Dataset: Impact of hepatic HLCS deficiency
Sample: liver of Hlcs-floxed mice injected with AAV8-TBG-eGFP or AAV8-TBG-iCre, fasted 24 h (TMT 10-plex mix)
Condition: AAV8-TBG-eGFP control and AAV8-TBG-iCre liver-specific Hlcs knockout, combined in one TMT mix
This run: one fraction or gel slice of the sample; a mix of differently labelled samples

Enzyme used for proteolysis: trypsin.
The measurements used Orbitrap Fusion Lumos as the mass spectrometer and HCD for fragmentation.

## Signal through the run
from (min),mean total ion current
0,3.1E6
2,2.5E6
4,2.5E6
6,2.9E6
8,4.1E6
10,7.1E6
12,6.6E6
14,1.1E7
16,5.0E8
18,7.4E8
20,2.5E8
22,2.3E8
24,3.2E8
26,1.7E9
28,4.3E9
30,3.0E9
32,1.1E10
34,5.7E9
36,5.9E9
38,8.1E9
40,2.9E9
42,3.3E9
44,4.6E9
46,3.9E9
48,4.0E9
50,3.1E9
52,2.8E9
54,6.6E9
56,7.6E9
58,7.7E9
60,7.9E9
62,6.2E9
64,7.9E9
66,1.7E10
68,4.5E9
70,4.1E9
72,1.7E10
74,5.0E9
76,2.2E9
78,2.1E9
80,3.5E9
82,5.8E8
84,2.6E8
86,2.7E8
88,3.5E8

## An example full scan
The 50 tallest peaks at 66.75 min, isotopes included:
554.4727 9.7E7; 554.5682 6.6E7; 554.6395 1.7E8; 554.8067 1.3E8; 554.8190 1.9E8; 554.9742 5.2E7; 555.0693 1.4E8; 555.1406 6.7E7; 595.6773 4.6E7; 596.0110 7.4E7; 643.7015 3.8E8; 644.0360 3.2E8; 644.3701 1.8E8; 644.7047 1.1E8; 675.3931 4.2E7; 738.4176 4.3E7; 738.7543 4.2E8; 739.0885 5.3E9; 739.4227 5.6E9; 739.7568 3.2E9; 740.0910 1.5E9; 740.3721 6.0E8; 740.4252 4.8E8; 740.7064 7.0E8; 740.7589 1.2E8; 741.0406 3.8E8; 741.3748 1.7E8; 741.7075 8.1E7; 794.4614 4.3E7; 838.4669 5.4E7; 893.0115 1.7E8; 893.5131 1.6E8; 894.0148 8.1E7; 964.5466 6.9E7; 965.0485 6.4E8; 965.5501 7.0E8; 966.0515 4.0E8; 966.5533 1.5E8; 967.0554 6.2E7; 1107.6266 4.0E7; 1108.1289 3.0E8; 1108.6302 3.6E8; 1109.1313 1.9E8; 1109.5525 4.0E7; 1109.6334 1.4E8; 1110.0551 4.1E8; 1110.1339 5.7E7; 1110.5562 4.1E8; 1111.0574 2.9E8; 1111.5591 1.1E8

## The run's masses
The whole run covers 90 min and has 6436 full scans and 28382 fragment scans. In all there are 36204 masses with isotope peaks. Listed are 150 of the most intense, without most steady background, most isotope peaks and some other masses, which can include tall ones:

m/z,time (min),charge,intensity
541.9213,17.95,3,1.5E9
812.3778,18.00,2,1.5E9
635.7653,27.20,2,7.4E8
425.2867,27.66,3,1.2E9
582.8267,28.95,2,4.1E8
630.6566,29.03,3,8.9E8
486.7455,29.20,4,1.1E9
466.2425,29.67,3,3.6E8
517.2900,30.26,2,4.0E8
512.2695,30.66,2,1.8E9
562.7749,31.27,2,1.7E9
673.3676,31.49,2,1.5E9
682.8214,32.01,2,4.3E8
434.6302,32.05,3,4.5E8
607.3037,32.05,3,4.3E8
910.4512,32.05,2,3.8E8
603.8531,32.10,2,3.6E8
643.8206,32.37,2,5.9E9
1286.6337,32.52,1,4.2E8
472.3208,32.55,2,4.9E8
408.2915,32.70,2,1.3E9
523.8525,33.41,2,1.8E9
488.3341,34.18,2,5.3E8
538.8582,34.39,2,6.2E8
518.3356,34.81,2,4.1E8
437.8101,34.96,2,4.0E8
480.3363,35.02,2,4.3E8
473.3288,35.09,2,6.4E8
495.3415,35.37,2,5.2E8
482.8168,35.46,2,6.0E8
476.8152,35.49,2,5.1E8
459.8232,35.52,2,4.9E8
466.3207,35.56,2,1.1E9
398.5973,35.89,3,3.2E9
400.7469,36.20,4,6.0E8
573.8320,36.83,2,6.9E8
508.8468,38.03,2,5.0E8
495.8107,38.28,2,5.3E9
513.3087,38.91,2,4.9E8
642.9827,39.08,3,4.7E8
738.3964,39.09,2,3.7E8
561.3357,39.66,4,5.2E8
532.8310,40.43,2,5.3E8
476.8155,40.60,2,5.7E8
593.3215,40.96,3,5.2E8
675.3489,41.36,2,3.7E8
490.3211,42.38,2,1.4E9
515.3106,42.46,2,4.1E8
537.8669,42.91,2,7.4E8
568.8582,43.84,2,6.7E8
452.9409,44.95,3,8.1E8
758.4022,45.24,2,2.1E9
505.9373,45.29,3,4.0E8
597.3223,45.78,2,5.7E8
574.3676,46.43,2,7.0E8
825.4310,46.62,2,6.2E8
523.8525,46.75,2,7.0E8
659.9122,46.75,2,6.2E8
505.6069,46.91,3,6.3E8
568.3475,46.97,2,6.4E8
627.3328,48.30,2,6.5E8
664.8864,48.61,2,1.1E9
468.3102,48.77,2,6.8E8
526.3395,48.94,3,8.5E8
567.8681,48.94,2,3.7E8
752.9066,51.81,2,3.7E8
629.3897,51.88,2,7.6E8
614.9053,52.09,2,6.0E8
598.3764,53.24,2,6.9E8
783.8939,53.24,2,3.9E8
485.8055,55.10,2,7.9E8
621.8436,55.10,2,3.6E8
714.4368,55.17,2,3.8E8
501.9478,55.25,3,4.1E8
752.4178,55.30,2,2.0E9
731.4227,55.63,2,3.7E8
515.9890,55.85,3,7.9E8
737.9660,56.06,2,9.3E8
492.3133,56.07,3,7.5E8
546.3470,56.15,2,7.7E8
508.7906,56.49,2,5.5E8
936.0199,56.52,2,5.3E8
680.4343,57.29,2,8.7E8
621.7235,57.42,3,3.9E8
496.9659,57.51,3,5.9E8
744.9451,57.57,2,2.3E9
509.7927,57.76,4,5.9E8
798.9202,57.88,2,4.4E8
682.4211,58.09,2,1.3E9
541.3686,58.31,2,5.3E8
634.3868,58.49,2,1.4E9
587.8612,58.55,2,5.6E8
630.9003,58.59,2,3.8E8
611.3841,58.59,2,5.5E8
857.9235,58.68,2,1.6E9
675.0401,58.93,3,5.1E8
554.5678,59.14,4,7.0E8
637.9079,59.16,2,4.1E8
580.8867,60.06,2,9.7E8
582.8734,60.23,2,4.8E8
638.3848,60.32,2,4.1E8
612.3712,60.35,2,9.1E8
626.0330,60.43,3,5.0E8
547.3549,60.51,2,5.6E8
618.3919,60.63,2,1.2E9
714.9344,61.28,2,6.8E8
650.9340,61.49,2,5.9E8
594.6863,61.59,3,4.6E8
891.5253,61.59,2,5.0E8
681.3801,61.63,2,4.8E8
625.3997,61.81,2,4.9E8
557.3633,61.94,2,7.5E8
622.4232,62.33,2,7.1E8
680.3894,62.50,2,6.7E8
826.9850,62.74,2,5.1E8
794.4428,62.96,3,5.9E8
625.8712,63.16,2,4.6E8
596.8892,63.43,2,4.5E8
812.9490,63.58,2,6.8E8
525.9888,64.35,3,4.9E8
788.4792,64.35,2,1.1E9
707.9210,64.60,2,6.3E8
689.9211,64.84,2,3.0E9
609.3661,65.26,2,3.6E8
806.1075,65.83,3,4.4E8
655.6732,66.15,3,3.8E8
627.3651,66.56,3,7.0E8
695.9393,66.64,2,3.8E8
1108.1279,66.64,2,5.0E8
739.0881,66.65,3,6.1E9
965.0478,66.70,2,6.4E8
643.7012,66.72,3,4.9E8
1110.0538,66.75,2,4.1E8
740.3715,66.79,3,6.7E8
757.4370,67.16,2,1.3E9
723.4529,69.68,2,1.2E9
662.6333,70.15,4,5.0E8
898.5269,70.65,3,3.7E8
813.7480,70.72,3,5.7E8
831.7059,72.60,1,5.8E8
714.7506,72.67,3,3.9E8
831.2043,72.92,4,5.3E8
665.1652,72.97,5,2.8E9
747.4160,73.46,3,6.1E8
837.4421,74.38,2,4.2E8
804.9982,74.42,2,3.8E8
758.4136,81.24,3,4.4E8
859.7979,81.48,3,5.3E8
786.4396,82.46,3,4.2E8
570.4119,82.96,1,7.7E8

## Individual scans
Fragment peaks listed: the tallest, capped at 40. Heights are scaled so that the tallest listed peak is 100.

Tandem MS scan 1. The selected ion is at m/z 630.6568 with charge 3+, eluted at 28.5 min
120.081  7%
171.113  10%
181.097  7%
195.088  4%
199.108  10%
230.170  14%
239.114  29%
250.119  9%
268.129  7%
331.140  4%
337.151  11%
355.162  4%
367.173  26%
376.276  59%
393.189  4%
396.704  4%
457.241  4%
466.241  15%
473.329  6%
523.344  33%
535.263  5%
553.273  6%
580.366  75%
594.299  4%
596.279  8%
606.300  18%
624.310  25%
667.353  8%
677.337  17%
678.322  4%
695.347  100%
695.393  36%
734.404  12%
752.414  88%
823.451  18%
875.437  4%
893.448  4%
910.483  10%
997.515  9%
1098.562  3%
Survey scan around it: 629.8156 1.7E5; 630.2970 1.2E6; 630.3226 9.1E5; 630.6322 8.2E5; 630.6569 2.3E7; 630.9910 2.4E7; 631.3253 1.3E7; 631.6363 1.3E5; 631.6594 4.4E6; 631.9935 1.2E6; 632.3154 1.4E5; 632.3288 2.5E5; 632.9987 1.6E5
Ions assigned: 376.28 -> y1 +K[TMT6plex], 523.34 -> y2 +F, 580.37 -> y3 +G, 695.39 -> y4 +D, 752.41 -> y5 +G, 823.45 -> y6 +A, 910.48 -> y7 +S, 997.52 -> y8 +S, 1098.56 -> y9 +T, 239.11 -> b2 +TH, 367.17 -> b3 +Q, 466.24 -> b4 +V, 553.27 -> b5 +S, 624.31 -> b6 +A, 695.35 -> b7 +A, 396.70 -> b8^2 +P, 893.45 -> b9 +T, 734.40 -> y5-H2O, 535.26 -> b5-H2O, 606.30 -> b6-H2O, 677.34 -> b7-H2O, 678.32 -> b7-NH3, 875.44 -> b9-H2O, 667.35 -> a7, 171.11 -> int. PT-CO, 181.10 -> int. PT-H2O, 199.11 -> int. PT, 120.08 -> Imm-F, 230.17 -> cleaved tag
Match: THQVSAAPTSSAGDGFK[TMT6plex]
Reliability: 99%
From: Sterol carrier protein 2 (Scp2, P32020)

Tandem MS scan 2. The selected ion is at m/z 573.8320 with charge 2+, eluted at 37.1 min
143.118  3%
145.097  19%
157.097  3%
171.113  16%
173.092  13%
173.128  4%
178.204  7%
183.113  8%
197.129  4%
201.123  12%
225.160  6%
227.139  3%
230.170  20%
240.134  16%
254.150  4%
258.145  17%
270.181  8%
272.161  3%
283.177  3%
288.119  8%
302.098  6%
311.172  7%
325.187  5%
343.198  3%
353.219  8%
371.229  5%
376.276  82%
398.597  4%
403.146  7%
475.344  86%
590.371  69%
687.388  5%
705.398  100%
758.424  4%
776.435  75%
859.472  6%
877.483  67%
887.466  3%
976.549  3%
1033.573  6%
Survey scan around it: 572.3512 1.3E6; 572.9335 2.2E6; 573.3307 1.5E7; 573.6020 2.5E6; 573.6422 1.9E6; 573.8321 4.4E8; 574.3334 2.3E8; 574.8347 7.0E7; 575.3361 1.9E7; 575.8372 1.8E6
Ions assigned: 376.28 -> y1 +K[TMT6plex], 475.34 -> y2 +V, 590.37 -> y3 +D, 705.40 -> y4 +D, 776.44 -> y5 +A, 877.48 -> y6 +T, 976.55 -> y7 +V, 1033.57 -> y8 +G, 171.11 -> b2 +LG, 270.18 -> b3 +V, 371.23 -> b4 +T, 687.39 -> y4-H2O, 758.42 -> y5-H2O, 859.47 -> y6-H2O, 353.22 -> b4-H2O, 143.12 -> a2, 145.10 -> int. TA-CO, 157.10 -> int. GV, 173.09 -> int. TA, 173.13 -> int. VT-CO, 183.11 -> int. VT-H2O, 201.12 -> int. VT, 240.13 -> int. GVT-H2O, 254.15 -> int. VTA-H2O, 258.15 -> int. GVT, 272.16 -> int. VTA, 288.12 -> int. TAD, 302.10 -> int. ADD, 403.15 -> int. TADD, 230.17 -> cleaved tag
Match: LGVTADDVK[TMT6plex]
Reliability: 99%
From: Malate dehydrogenase, cytoplasmic (Mdh1, P14152)

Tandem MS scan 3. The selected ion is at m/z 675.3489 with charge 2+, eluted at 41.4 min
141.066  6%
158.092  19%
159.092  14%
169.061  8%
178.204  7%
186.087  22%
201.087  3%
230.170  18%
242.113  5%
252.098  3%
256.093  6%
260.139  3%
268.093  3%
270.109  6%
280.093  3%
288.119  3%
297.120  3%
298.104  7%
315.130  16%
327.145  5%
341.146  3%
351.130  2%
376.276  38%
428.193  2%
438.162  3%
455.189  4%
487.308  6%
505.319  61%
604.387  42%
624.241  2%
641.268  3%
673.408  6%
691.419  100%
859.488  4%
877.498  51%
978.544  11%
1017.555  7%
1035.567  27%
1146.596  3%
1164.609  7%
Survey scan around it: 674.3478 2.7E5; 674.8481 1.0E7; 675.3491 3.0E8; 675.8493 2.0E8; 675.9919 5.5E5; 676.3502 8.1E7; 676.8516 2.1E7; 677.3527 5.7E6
Ions assigned: 376.28 -> y1 +K[TMT6plex], 505.32 -> y2 +E, 604.39 -> y3 +V, 691.42 -> y4 +S, 877.50 -> y5 +W, 978.54 -> y6 +T, 1035.57 -> y7 +G, 1164.61 -> y8 +E, 186.09 -> b2 +NA, 315.13 -> b3 +E, 487.31 -> y2-H2O, 673.41 -> y4-H2O, 859.49 -> y5-H2O, 1017.56 -> y7-H2O, 1146.60 -> y8-H2O, 169.06 -> b2-NH3, 297.12 -> b3-H2O, 298.10 -> b3-NH3, 455.19 -> b5-H2O, 641.27 -> b6-H2O, 158.09 -> a2, 201.09 -> int. AE, 270.11 -> int. EGT-H2O, 288.12 -> int. EGT, 159.09 -> Imm-W, 230.17 -> cleaved tag
Match: NAEGTWSVEK[TMT6plex]
Reliability: 99%
From: Methanethiol oxidase (Selenbp1, P17563)

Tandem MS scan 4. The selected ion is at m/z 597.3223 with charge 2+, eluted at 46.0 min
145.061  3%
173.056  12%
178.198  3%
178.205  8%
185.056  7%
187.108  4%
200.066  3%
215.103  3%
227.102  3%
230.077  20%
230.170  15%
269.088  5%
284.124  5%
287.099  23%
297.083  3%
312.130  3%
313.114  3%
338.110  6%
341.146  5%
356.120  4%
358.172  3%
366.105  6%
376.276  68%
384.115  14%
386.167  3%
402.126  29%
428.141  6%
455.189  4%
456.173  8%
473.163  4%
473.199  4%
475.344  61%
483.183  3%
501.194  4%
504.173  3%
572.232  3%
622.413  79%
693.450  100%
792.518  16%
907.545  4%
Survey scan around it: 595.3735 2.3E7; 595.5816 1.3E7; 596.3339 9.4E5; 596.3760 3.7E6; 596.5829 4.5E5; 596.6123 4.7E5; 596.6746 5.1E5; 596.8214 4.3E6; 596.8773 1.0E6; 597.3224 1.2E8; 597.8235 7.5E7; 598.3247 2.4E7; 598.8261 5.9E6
Ions assigned: 376.28 -> y1 +K[TMT6plex], 475.34 -> y2 +V, 622.41 -> y3 +F, 693.45 -> y4 +A, 792.52 -> y5 +V, 907.55 -> y6 +D, 173.06 -> b2 +DG, 230.08 -> b3 +G, 287.10 -> b4 +G, 402.13 -> b5 +D, 501.19 -> b6 +V, 572.23 -> b7 +A, 269.09 -> b4-H2O, 384.12 -> b5-H2O, 483.18 -> b6-H2O, 145.06 -> a2, 473.20 -> a6, 187.11 -> int. DV-CO, 215.10 -> int. DV, 230.17 -> cleaved tag
Match: DGGGDVAFVK[TMT6plex]
Reliability: 99%
From: Serotransferrin (Tf, Q921I1)

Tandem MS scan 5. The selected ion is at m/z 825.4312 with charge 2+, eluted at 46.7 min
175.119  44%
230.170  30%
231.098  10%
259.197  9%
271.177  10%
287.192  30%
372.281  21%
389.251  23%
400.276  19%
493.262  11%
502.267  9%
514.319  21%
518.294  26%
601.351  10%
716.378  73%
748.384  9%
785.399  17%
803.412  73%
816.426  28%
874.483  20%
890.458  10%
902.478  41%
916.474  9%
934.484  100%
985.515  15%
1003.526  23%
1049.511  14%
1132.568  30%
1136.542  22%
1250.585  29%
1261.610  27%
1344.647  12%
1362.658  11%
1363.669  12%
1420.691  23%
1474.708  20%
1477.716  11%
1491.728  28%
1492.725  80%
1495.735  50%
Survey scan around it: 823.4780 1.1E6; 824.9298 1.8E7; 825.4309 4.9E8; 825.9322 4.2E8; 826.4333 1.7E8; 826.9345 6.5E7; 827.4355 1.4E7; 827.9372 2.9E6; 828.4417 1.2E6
Ions assigned: 175.12 -> y1 +R, 389.25 -> y3 +TL, 518.29 -> y4 +E, 748.38 -> y6 +TE, 934.48 -> y8 +SV, 1049.51 -> y9 +D, 1136.54 -> y10 +S, 1250.59 -> y11 +N, 1363.67 -> y12 +L, 287.19 -> b1 +[TMT6plex]-G, 400.28 -> b2 +L, 514.32 -> b3 +N, 601.35 -> b4 +S, 716.38 -> b5 +D, 803.41 -> b6 +S, 902.48 -> b7 +V, 1003.53 -> b8 +T, 1132.57 -> b9 +E, 1261.61 -> b10 +E, 1362.66 -> b11 +T, 271.18 -> y2-NH3, 916.47 -> y8-H2O, 785.40 -> b6-H2O, 985.52 -> b8-H2O, 1344.65 -> b11-H2O, 259.20 -> a1, 372.28 -> a2, 874.48 -> a7, 816.43 -> parent-H2O^2, 231.10 -> int. TE, 230.17 -> cleaved tag
Match: [TMT6plex]-GLNSDSVTEETLR
Reliability: 99%
From: Carbamoyl-phosphate synthase [ammonia], mitochondrial (Cps1, Q8C196)

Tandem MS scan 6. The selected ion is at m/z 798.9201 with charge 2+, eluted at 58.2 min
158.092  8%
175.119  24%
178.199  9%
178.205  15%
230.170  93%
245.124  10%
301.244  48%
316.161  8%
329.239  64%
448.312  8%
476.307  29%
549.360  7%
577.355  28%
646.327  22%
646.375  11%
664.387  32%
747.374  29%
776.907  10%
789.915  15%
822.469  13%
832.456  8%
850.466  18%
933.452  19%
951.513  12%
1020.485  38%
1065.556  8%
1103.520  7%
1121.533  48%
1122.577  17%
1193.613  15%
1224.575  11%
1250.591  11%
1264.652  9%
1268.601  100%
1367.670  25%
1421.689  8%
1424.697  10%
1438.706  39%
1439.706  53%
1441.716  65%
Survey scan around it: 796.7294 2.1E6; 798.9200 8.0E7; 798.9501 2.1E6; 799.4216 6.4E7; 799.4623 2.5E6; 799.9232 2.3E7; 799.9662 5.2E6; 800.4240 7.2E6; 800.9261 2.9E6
Ions assigned: 175.12 -> y1 +R, 646.33 -> y8, 747.37 -> y9 +T, 933.45 -> y10 +W, 1020.49 -> y11 +S, 1121.53 -> y12 +T, 1268.60 -> y13 +F, 329.24 -> b1 +[TMT6plex]-V, 476.31 -> b2 +F, 577.36 -> b3 +T, 664.39 -> b4 +S, 850.47 -> b5 +W, 951.51 -> b6 +T, 1065.56 -> b8 +GG, 1122.58 -> b9 +G, 1193.61 -> b10 +A, 1264.65 -> b11 +A, 158.09 -> y1-NH3, 245.12 -> y2-NH3, 316.16 -> y3-NH3, 1103.52 -> y12-H2O, 1250.59 -> y13-H2O, 646.38 -> b4-H2O, 832.46 -> b5-H2O, 301.24 -> a1, 448.31 -> a2, 549.36 -> a3, 822.47 -> a5, 789.92 -> parent-H2O^2, 230.17 -> cleaved tag
Match: [TMT6plex]-VFTSWTGGGAAASR
Reliability: 99%
From: Protease 1 (P15636, Achromobacter lyticus), a common contaminant

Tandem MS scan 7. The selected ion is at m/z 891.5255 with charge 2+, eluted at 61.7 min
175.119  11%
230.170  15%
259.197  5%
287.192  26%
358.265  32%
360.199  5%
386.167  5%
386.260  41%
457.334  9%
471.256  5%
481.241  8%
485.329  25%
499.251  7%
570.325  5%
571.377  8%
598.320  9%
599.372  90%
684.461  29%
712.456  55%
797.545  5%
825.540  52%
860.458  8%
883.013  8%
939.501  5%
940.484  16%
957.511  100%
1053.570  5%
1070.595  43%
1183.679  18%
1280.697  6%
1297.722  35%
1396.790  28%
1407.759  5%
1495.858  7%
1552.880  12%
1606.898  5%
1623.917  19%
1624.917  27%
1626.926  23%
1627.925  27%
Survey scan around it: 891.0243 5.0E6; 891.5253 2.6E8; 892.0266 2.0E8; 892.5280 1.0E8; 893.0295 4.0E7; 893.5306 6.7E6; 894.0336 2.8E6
Ions assigned: 175.12 -> y1 +R, 360.20 -> y3 +GQ, 860.46 -> y9, 957.51 -> y10 +P, 1070.60 -> y11 +L, 1183.68 -> y12 +I, 1297.72 -> y13 +N, 1396.79 -> y14 +V, 1495.86 -> y15 +V, 287.19 -> b1 +[TMT6plex]-G, 386.26 -> b2 +V, 485.33 -> b3 +V, 599.37 -> b4 +N, 712.46 -> b5 +I, 825.54 -> b6 +L, 939.50 -> y10-H2O, 940.48 -> y10-NH3, 1053.57 -> y11-NH3, 1280.70 -> y13-NH3, 259.20 -> a1, 358.27 -> a2, 457.33 -> a3, 571.38 -> a4, 684.46 -> a5, 797.55 -> a6, 883.01 -> parent-NH3^2, 386.17 -> int. PGSGS, 499.25 -> int. PGSGSL, 230.17 -> cleaved tag
Match: [TMT6plex]-GVVNILPGSGSLVGQR
Reliability: 99%
From: Cytosolic 10-formyltetrahydrofolate dehydrogenase (Aldh1l1, Q8R0Y6)

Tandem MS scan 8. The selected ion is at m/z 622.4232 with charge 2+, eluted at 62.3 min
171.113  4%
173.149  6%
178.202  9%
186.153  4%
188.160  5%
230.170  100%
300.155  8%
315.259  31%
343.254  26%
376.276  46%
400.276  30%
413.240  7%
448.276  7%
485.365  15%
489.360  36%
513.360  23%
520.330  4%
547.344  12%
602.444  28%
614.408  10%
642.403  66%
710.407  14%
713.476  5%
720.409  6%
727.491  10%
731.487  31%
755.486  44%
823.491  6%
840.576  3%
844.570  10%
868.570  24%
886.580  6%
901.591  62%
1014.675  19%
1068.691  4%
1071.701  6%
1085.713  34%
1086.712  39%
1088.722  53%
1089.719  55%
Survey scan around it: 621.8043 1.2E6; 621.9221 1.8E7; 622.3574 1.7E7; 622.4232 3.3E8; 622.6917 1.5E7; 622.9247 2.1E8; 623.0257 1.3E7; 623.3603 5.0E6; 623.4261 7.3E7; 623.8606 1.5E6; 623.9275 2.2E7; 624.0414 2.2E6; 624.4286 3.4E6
Ions assigned: 376.28 -> y1 +K[TMT6plex], 489.36 -> y2 +I, 602.44 -> y3 +I, 731.49 -> y4 +E, 844.57 -> y5 +I, 901.59 -> y6 +G, 343.25 -> b1 +[TMT6plex]-I, 400.28 -> b2 +G, 513.36 -> b3 +I, 642.40 -> b4 +E, 755.49 -> b5 +I, 868.57 -> b6 +I, 713.48 -> y4-H2O, 315.26 -> a1, 485.37 -> a3, 614.41 -> a4, 727.49 -> a5, 840.58 -> a6, 171.11 -> int. GI, 300.16 -> int. GIE, 413.24 -> int. GIEI, 230.17 -> cleaved tag
Match: [TMT6plex]-IGIEIIK[TMT6plex]
Reliability: 99%
From: 60 kDa heat shock protein, mitochondrial (Hspd1, P63038)
Likely co-fragmented peptide: [TMT6plex]-FAVYLPPQAESGK[TMT6plex], charge 3, m/z 622.36; its peaks: 448.28 -> b2, 520.33 -> y3, 547.34 -> b3, 710.41 -> b4, 720.41 -> y5, 823.49 -> b5

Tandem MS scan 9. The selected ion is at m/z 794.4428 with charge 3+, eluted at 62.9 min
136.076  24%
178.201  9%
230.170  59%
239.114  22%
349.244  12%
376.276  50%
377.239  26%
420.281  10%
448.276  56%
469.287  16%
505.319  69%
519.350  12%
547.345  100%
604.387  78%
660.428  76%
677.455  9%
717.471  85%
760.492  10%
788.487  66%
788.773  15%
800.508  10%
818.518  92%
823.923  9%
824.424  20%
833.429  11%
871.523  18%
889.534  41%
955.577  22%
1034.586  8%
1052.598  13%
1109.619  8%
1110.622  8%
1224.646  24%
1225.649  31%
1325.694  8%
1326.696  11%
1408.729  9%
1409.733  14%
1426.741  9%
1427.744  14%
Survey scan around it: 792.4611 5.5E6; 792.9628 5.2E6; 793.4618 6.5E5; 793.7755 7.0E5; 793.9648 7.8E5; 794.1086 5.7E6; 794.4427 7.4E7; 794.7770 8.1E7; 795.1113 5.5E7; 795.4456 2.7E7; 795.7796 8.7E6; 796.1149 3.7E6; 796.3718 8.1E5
Ions assigned: 376.28 -> y1 +K[TMT6plex], 505.32 -> y2 +E, 604.39 -> y3 +V, 717.47 -> y4 +L, 818.52 -> y5 +T, 955.58 -> y6 +H, 377.24 -> b1 +[TMT6plex]-F, 448.28 -> b2 +A, 547.35 -> b3 +V, 660.43 -> b4 +L, 788.49 -> b5 +Q, 889.53 -> b6 +T, 1052.60 -> b7 +Y, 1109.62 -> b8 +G, 1224.65 -> b9 +D, 1325.69 -> b10 +T, 1426.74 -> b11 +T, 800.51 -> y5-H2O, 469.29 -> y6-H2O^2, 871.52 -> b6-H2O, 1034.59 -> b7-H2O, 1408.73 -> b11-H2O, 823.92 -> b13-H2O^2, 349.24 -> a1, 420.28 -> a2, 519.35 -> a3, 760.49 -> a5, 788.77 -> parent-NH3^3, 239.11 -> int. TH, 136.08 -> Imm-Y, 230.17 -> cleaved tag, 1110.62 -> b8 13C, 1225.65 -> b9 13C, 1326.70 -> b10 13C, 1409.73 -> b11-H2O 13C, 1427.74 -> b11 13C
Match: [TMT6plex]-FAVLQTYGDTTHTLVEK[TMT6plex]
Reliability: 99%
From: 4-hydroxyphenylpyruvate dioxygenase (Hpd, P49429)

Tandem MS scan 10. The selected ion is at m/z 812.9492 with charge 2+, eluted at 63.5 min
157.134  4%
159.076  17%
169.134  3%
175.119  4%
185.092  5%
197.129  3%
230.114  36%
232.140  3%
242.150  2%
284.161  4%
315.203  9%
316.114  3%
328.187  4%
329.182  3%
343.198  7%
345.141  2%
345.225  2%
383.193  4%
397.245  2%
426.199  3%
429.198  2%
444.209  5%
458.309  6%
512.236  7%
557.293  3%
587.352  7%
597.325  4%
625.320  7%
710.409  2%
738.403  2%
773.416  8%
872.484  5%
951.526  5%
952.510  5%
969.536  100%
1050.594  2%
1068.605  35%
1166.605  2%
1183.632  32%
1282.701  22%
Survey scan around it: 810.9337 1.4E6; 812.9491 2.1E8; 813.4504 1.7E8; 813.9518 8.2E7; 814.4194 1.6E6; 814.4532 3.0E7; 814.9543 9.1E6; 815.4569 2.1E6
Ions assigned: 175.12 -> y1 +R, 232.14 -> y2 +G, 345.23 -> y3 +L, 458.31 -> y4 +L, 587.35 -> y5 +E, 773.42 -> y7 +GE, 872.48 -> y8 +V, 969.54 -> y9 +P, 1068.61 -> y10 +V, 1183.63 -> y11 +D, 1282.70 -> y12 +V, 159.08 -> b2 +TG, 230.11 -> b3 +A, 343.20 -> b4 +I, 557.29 -> b6 +VD, 951.53 -> y9-H2O, 952.51 -> y9-NH3, 1050.59 -> y10-H2O, 1166.61 -> y11-NH3, 315.20 -> a4, 169.13 -> int. VP-CO, 197.13 -> int. VP, 242.15 -> int. GAI, 316.11 -> int. GEE, 328.19 -> int. IVD, 383.19 -> int. PVGE, 429.20 -> int. GEEL, 512.24 -> int. PVGEE, 625.32 -> int. PVGEEL
Match: TGAIVDVPVGEELLGR
Reliability: 99%
From: ATP synthase F(1) complex subunit alpha, mitochondrial (Atp5f1a, Q03265)

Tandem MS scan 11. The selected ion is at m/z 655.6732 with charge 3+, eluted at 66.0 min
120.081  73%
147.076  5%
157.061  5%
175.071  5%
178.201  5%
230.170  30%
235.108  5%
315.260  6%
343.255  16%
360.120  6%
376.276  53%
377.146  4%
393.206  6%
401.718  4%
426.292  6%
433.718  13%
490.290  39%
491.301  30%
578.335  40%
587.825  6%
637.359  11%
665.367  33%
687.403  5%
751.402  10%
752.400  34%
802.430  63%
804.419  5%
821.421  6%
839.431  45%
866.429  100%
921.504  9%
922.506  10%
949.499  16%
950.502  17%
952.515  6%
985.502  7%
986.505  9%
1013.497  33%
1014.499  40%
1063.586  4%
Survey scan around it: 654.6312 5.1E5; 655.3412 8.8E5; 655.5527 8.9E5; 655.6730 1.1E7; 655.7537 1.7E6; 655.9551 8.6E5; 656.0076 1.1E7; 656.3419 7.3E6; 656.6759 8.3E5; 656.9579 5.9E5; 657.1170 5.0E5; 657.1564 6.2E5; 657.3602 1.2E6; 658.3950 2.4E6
Ions assigned: 376.28 -> y1 +K[TMT6plex], 491.30 -> y2 +D, 578.34 -> y3 +S, 665.37 -> y4 +S, 752.40 -> y5 +S, 839.43 -> y6 +S, 952.52 -> y7 +L, 343.26 -> b1 +[TMT6plex]-L, 490.29 -> b2 +M[Oxidation], 637.36 -> b3 +F, 751.40 -> b4 +N, 866.43 -> b5 +D, 1013.50 -> b6 +F, 821.42 -> y6-H2O, 426.29 -> b2-CH4SO, 687.40 -> b4-CH4SO, 802.43 -> b5-CH4SO, 949.50 -> b6-CH4SO, 315.26 -> a1, 985.50 -> a6, 147.08 -> int. SS-CO, 157.06 -> int. SS-H2O, 175.07 -> int. SS, 377.15 -> int. FND, 120.08 -> Imm-F, 230.17 -> cleaved tag, 950.50 -> b6-CH4SO 13C, 986.51 -> a6 13C, 1014.50 -> b6 13C
Match: [TMT6plex]-LM[Oxidation]FNDFLSSSSDK[TMT6plex]
Reliability: 99%
From: Hydroxymethylglutaryl-CoA synthase, mitochondrial (Hmgcs2, P54869)

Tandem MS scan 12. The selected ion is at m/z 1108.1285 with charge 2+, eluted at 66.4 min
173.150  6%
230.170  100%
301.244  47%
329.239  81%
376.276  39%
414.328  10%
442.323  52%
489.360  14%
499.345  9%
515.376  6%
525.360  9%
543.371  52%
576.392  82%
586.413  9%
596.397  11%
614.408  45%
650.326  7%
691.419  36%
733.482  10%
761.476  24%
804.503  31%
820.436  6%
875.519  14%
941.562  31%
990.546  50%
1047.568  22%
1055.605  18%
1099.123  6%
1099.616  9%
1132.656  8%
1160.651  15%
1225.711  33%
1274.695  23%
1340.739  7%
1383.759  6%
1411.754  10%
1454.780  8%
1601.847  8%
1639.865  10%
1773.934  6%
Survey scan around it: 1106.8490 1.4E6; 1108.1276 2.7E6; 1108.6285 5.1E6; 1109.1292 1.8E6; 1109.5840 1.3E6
Ions assigned: 376.28 -> y1 +K[TMT6plex], 489.36 -> y2 +L, 576.39 -> y3 +S, 691.42 -> y4 +D, 804.50 -> y5 +L, 941.56 -> y6 +H, 1055.61 -> y7 +N, 1225.71 -> y9 +GL, 1340.74 -> y10 +D, 1454.78 -> y11 +N, 1601.85 -> y12 +F, 1773.93 -> y14 +TA, 329.24 -> b1 +[TMT6plex]-V, 442.32 -> b2 +I, 543.37 -> b3 +T, 614.41 -> b4 +A, 761.48 -> b5 +F, 875.52 -> b6 +N, 990.55 -> b7 +D, 1047.57 -> b8 +G, 1160.65 -> b9 +L, 1274.70 -> b10 +N, 1411.75 -> b11 +H, 1639.87 -> b13 +LD, 820.44 -> b13^2, 525.36 -> b3-H2O, 596.40 -> b4-H2O, 301.24 -> a1, 414.33 -> a2, 515.38 -> a3, 586.41 -> a4, 733.48 -> a5, 1132.66 -> a9, 1383.76 -> a11, 1099.12 -> parent-H2O^2, 1099.62 -> parent-NH3^2, 230.17 -> cleaved tag
Match: [TMT6plex]-VITAFNDGLNHLDSLK[TMT6plex]
Reliability: 99%
From: Hemoglobin subunit beta-1 (Hbb-b1, P02088) (or a close relative)

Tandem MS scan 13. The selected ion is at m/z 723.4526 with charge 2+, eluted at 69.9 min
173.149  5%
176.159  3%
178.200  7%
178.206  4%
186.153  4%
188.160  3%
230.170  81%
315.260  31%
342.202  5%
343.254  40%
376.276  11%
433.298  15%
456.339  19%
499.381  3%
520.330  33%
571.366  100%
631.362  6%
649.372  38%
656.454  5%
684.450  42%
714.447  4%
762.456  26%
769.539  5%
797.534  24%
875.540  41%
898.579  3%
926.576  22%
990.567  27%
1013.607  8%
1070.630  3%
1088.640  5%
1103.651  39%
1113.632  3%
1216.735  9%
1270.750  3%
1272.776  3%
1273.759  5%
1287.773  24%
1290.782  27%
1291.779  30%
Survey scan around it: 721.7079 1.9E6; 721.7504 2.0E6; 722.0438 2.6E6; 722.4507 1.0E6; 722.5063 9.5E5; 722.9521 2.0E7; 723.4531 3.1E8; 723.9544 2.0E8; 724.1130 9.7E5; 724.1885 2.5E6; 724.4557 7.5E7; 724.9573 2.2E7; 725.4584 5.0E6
Ions assigned: 376.28 -> y1 +K[TMT6plex], 433.30 -> y2 +G, 520.33 -> y3 +S, 649.37 -> y4 +E, 762.46 -> y5 +I, 875.54 -> y6 +L, 990.57 -> y7 +D, 1103.65 -> y8 +L, 343.25 -> b1 +[TMT6plex]-I, 456.34 -> b2 +L, 571.37 -> b3 +D, 684.45 -> b4 +L, 797.53 -> b5 +I, 926.58 -> b6 +E, 1013.61 -> b7 +S, 1070.63 -> b8 +G, 631.36 -> y4-H2O, 315.26 -> a1, 656.45 -> a4, 769.54 -> a5, 898.58 -> a6, 714.45 -> parent-H2O^2, 342.20 -> int. LDL, 230.17 -> cleaved tag
Match: [TMT6plex]-ILDLIESGK[TMT6plex]
Reliability: 99%
From: Aldehyde dehydrogenase 1A1 (Aldh1a1, P24549)

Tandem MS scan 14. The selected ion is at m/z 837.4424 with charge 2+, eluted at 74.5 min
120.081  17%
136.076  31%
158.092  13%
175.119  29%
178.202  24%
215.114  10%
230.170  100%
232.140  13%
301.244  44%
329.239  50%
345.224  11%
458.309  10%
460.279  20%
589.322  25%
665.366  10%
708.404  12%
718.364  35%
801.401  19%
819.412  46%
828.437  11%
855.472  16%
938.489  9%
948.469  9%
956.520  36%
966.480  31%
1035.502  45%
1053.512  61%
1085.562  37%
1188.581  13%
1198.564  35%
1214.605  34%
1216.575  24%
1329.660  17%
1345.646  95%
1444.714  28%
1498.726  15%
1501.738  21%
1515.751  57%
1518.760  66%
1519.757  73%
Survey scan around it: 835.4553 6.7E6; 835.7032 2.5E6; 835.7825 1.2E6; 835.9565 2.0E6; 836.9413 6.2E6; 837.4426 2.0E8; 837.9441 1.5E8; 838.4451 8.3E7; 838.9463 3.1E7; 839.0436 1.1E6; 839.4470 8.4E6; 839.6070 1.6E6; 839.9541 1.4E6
Ions assigned: 175.12 -> y1 +R, 232.14 -> y2 +G, 345.22 -> y3 +L, 458.31 -> y4 +L, 708.40 -> y6 +SY, 855.47 -> y7 +F, 956.52 -> y8 +T, 1085.56 -> y9 +E, 1214.61 -> y10 +E, 1345.65 -> y11 +M, 329.24 -> b1 +[TMT6plex]-V, 460.28 -> b2 +M, 589.32 -> b3 +E, 718.36 -> b4 +E, 819.41 -> b5 +T, 966.48 -> b6 +F, 1053.51 -> b7 +S, 1216.58 -> b8 +Y, 1329.66 -> b9 +L, 158.09 -> y1-NH3, 215.11 -> y2-NH3, 801.40 -> b5-H2O, 948.47 -> b6-H2O, 1035.50 -> b7-H2O, 1198.56 -> b8-H2O, 301.24 -> a1, 938.49 -> a6, 1188.58 -> a8, 828.44 -> parent-H2O^2, 120.08 -> Imm-F, 136.08 -> Imm-Y, 230.17 -> cleaved tag
Match: [TMT6plex]-VMEETFSYLLGR
Reliability: 99%
From: Arginase-1 (Arg1, Q61176)

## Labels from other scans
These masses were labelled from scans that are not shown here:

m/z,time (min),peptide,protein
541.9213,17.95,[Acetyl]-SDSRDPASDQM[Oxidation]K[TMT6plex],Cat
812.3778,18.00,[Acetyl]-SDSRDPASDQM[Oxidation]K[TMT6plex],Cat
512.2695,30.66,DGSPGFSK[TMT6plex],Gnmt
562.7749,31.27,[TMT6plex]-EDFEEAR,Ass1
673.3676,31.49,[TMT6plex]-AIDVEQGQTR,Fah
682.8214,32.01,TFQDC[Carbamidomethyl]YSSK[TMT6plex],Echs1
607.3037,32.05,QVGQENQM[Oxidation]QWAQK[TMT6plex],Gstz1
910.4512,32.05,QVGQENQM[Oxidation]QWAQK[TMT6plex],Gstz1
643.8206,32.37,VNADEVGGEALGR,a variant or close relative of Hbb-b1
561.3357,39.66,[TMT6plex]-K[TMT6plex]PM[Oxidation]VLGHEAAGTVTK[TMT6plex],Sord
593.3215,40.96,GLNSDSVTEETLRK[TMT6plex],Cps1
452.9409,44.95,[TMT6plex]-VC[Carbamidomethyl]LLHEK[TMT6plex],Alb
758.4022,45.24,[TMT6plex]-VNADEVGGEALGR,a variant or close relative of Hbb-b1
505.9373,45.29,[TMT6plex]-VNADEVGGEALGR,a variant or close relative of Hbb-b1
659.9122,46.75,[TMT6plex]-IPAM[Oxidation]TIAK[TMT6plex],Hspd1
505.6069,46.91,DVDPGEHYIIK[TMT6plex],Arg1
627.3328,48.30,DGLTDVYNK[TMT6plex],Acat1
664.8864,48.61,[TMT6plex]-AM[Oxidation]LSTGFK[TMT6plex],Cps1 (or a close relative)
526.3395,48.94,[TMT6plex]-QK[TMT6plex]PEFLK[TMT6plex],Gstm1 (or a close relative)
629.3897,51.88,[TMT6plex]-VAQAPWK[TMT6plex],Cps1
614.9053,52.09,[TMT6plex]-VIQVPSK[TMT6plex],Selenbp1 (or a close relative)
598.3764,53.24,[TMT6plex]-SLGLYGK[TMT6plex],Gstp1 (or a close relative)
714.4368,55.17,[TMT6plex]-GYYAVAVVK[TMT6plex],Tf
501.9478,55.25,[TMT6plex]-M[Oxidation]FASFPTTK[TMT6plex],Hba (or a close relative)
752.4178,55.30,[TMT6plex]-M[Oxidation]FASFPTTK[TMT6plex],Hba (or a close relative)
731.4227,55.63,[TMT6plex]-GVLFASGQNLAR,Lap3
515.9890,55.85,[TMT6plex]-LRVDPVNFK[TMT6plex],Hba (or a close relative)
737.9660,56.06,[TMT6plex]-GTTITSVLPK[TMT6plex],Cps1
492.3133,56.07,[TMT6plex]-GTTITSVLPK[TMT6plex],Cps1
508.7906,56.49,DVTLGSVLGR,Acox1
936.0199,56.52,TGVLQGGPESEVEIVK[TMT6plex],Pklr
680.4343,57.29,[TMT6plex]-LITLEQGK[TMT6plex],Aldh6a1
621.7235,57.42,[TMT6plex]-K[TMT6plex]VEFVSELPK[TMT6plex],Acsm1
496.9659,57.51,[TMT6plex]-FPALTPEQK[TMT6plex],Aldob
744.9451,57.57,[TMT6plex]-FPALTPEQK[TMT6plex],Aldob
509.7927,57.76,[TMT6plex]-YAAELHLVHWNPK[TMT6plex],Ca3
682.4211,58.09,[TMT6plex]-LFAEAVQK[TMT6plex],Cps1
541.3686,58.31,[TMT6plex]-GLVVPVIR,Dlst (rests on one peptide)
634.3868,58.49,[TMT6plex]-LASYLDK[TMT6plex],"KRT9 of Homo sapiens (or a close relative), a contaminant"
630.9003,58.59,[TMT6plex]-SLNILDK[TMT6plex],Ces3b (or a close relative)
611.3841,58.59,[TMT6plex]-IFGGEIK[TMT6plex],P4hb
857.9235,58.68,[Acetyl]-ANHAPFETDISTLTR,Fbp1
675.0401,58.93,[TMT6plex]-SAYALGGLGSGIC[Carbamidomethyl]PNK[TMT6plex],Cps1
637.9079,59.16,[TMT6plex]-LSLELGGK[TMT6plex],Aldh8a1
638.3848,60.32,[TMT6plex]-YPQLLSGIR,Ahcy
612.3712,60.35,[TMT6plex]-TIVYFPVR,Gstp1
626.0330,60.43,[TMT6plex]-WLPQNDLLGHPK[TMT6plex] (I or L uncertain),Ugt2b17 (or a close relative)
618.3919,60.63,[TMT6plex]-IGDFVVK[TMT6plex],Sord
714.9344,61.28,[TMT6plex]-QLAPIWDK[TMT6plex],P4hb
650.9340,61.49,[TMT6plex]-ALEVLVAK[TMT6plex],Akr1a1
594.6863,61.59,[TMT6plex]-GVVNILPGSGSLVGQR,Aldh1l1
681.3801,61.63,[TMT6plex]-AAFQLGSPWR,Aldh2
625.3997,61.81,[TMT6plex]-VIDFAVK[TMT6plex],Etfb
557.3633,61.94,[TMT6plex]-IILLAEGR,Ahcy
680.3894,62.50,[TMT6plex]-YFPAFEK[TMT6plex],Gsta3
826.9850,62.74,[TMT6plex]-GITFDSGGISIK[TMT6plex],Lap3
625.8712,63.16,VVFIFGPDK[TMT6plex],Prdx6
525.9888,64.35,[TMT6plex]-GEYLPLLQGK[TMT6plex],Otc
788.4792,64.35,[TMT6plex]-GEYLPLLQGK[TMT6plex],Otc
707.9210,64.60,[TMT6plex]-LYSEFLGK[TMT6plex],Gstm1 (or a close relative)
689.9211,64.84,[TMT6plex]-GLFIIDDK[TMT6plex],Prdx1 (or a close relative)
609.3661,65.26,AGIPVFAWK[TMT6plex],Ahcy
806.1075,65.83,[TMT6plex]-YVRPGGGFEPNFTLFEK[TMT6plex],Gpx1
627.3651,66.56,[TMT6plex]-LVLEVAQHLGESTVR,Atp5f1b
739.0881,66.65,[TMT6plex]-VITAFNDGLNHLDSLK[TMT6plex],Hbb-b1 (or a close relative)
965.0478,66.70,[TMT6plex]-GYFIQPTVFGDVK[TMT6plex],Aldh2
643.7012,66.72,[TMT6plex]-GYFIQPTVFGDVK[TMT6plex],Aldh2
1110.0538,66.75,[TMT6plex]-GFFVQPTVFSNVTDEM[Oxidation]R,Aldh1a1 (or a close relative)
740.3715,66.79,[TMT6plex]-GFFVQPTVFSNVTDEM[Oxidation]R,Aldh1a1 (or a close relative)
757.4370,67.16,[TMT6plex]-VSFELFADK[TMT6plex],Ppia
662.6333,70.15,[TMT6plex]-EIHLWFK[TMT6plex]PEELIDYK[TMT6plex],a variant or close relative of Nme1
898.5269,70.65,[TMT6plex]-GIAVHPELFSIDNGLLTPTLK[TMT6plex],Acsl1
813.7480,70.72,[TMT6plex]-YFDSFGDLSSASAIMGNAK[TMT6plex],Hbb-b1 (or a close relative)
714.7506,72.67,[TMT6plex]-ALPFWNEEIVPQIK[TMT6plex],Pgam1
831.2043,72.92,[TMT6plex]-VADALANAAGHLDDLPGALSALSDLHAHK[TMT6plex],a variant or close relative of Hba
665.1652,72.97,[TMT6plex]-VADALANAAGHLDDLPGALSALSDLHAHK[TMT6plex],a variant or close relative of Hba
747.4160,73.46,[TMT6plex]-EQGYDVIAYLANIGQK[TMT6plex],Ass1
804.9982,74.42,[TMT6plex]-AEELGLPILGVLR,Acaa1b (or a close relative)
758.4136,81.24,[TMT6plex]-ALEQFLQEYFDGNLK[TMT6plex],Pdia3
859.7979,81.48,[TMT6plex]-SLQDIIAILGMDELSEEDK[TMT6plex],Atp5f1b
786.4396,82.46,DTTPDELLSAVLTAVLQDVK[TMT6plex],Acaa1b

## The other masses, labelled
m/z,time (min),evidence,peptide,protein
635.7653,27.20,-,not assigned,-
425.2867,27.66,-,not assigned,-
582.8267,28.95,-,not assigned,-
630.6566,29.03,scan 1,THQVSAAPTSSAGDGFK[TMT6plex],Scp2
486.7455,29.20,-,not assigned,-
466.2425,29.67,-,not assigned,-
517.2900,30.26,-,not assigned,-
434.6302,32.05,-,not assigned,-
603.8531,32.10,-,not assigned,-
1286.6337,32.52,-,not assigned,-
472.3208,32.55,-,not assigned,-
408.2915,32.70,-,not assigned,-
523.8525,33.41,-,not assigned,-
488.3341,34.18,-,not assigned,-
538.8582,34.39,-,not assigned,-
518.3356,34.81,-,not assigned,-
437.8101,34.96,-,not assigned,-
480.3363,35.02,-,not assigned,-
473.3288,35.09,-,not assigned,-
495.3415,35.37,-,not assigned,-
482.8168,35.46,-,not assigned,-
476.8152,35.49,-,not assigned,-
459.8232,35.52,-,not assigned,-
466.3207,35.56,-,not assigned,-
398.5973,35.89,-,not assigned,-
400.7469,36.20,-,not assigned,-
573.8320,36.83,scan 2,LGVTADDVK[TMT6plex],Mdh1
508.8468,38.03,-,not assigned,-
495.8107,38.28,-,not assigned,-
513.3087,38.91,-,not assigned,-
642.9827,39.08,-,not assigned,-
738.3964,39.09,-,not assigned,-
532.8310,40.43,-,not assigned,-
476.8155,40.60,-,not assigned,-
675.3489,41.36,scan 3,NAEGTWSVEK[TMT6plex],Selenbp1
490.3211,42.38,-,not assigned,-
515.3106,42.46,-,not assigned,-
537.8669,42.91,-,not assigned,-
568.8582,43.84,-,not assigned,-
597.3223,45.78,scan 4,DGGGDVAFVK[TMT6plex],Tf
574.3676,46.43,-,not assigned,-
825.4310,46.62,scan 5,[TMT6plex]-GLNSDSVTEETLR,Cps1
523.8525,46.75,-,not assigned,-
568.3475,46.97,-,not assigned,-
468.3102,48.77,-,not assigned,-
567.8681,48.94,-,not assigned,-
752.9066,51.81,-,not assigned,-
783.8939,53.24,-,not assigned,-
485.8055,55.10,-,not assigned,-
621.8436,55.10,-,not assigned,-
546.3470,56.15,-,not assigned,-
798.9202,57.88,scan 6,[TMT6plex]-VFTSWTGGGAAASR,"Protease 1 (P15636) of Achromobacter lyticus, a contaminant"
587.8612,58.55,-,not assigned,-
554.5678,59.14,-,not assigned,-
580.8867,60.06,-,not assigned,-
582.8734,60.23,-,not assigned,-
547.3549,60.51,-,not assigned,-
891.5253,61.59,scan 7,[TMT6plex]-GVVNILPGSGSLVGQR,Aldh1l1
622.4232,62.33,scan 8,[TMT6plex]-IGIEIIK[TMT6plex],Hspd1
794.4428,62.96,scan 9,[TMT6plex]-FAVLQTYGDTTHTLVEK[TMT6plex],Hpd
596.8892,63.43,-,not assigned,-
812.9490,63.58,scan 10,TGAIVDVPVGEELLGR,Atp5f1a
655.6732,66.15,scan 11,[TMT6plex]-LM[Oxidation]FNDFLSSSSDK[TMT6plex],Hmgcs2
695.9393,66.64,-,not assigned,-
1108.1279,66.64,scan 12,[TMT6plex]-VITAFNDGLNHLDSLK[TMT6plex],Hbb-b1 (or a close relative)
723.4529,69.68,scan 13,[TMT6plex]-ILDLIESGK[TMT6plex],Aldh1a1
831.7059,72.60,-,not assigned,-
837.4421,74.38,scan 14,[TMT6plex]-VMEETFSYLLGR,Arg1
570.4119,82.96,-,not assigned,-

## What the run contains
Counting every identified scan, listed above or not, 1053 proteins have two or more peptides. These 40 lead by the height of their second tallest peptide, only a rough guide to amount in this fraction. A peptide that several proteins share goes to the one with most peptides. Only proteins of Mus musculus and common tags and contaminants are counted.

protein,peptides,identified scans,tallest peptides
"Hemoglobin subunit beta-1 (Hbb-b1, P02088)",13,133,6.1E9 5.9E9 5.7E8
"Hemoglobin subunit alpha (Hba, P01942)",16,130,2.8E9 2.0E9 7.9E8
"Carbamoyl-phosphate synthase [ammonia], mitochondrial (Cps1, Q8C196)",39,187,1.3E9 1.2E9 1.1E9
"Glutathione S-transferase P 1 (Gstp1, P19157)",17,95,9.1E8 6.9E8 2.0E8
"Aldehyde dehydrogenase 1A1 (Aldh1a1, P24549)",9,62,1.2E9 6.7E8 4.6E8
"Glutathione S-transferase Mu 1 (Gstm1, P10649)",8,37,8.5E8 6.3E8 2.2E8
"60 kDa heat shock protein, mitochondrial (Hspd1, P63038)",12,94,7.1E8 6.2E8 2.1E8
"Argininosuccinate synthase (Ass1, P16460)",11,24,1.7E9 6.1E8 3.3E8
"Protein disulfide-isomerase (P4hb, P09103)",9,30,6.8E8 5.5E8 1.7E8
"ATP synthase F(1) complex catalytic subunit beta, mitochondrial (Atp5f1b, P56480)",6,47,7.0E8 5.3E8 1.1E8
"Sorbitol dehydrogenase (Sord, Q64442)",11,42,1.2E9 5.2E8 1.0E8
"Aldehyde dehydrogenase, mitochondrial (Aldh2, P47738)",16,34,6.4E8 4.8E8 2.6E8
"Arginase-1 (Arg1, Q61176)",11,56,6.3E8 4.2E8 2.0E8
"Adenosylhomocysteinase (Ahcy, P50247)",10,20,7.5E8 4.1E8 3.6E8
"Serotransferrin (Tf, Q921I1)",12,59,5.7E8 3.8E8 1.5E8
"3-ketoacyl-CoA thiolase B, peroxisomal (Acaa1b, Q8VCH0)",9,25,4.2E8 3.8E8 1.3E8
"Cytosol aminopeptidase (Lap3, Q9CPY7)",11,34,5.1E8 3.7E8 1.8E8
"Methanethiol oxidase (Selenbp1, P17563)",9,29,6.0E8 3.7E8 1.4E8
"Catalase (Cat, P24270)",13,65,1.5E9 3.5E8 1.5E8
"Maleylacetoacetate isomerase (Gstz1, Q9WVL0)",7,30,4.3E8 3.5E8 3.0E8
"Fumarylacetoacetase (Fah, P35505)",14,52,1.5E9 3.4E8 1.6E8
"Carbonic anhydrase 3 (Ca3, P16015)",11,48,5.9E8 3.2E8 1.2E8
"Elongation factor 1-alpha 1 (Eef1a1, P10126)",5,26,2.2E9 3.2E8 4.1E7
"Peroxisomal acyl-coenzyme A oxidase 1 (Acox1, Q9R0H0)",18,38,5.5E8 3.1E8 2.7E8
"UDP-glucuronosyltransferase 2B17 (Ugt2b17, P17717)",9,25,5.0E8 3.1E8 1.9E7
"Alcohol dehydrogenase 1 (Adh1, P00329)",7,77,1.6E9 3.0E8 1.3E8
"Sterol carrier protein 2 (Scp2, P32020)",11,42,8.9E8 3.0E8 2.2E8
"Long-chain-fatty-acid--CoA ligase 1 (Acsl1, P41216)",9,25,3.7E8 3.0E8 1.9E8
"Peroxiredoxin-1 (Prdx1, P35700)",4,13,3.0E9 3.0E8 9.9E7
"Fructose-1,6-bisphosphatase 1 (Fbp1, Q9QXD6)",8,40,1.6E9 2.9E8 6.2E7
"Peroxiredoxin-6 (Prdx6, O08709)",7,45,4.6E8 2.8E8 2.6E8
"Glutathione S-transferase A3 (Gsta3, P30115)",6,22,6.7E8 2.8E8 1.7E8
"Acyl-coenzyme A synthetase ACSM1, mitochondrial (Acsm1, Q91VA0)",8,21,3.9E8 2.7E8 2.4E8
"Acetyl-CoA acetyltransferase, mitochondrial (Acat1, Q8QZT1)",11,31,6.5E8 2.6E8 1.1E8
"Phosphoglycerate mutase 1 (Pgam1, Q9DBJ1)",4,11,3.9E8 2.6E8 3.9E7
"Albumin (Alb, P07724)",15,120,8.1E8 2.5E8 2.0E8
"Glyceraldehyde-3-phosphate dehydrogenase (Gapdh, P16858)",12,41,3.4E8 2.4E8 2.1E8
"Methylmalonate-semialdehyde/malonate-semialdehyde dehydrogenase [acylating], mitochondrial (Aldh6a1, Q9EQ20)",12,27,8.7E8 2.4E8 1.6E8
"Lactoylglutathione lyase (Glo1, Q9CPU0)",6,18,2.9E8 2.4E8 6.6E7
"Large ribosomal subunit protein eL6 (Rpl6, P47911)",3,8,3.3E8 2.4E8 2.3E7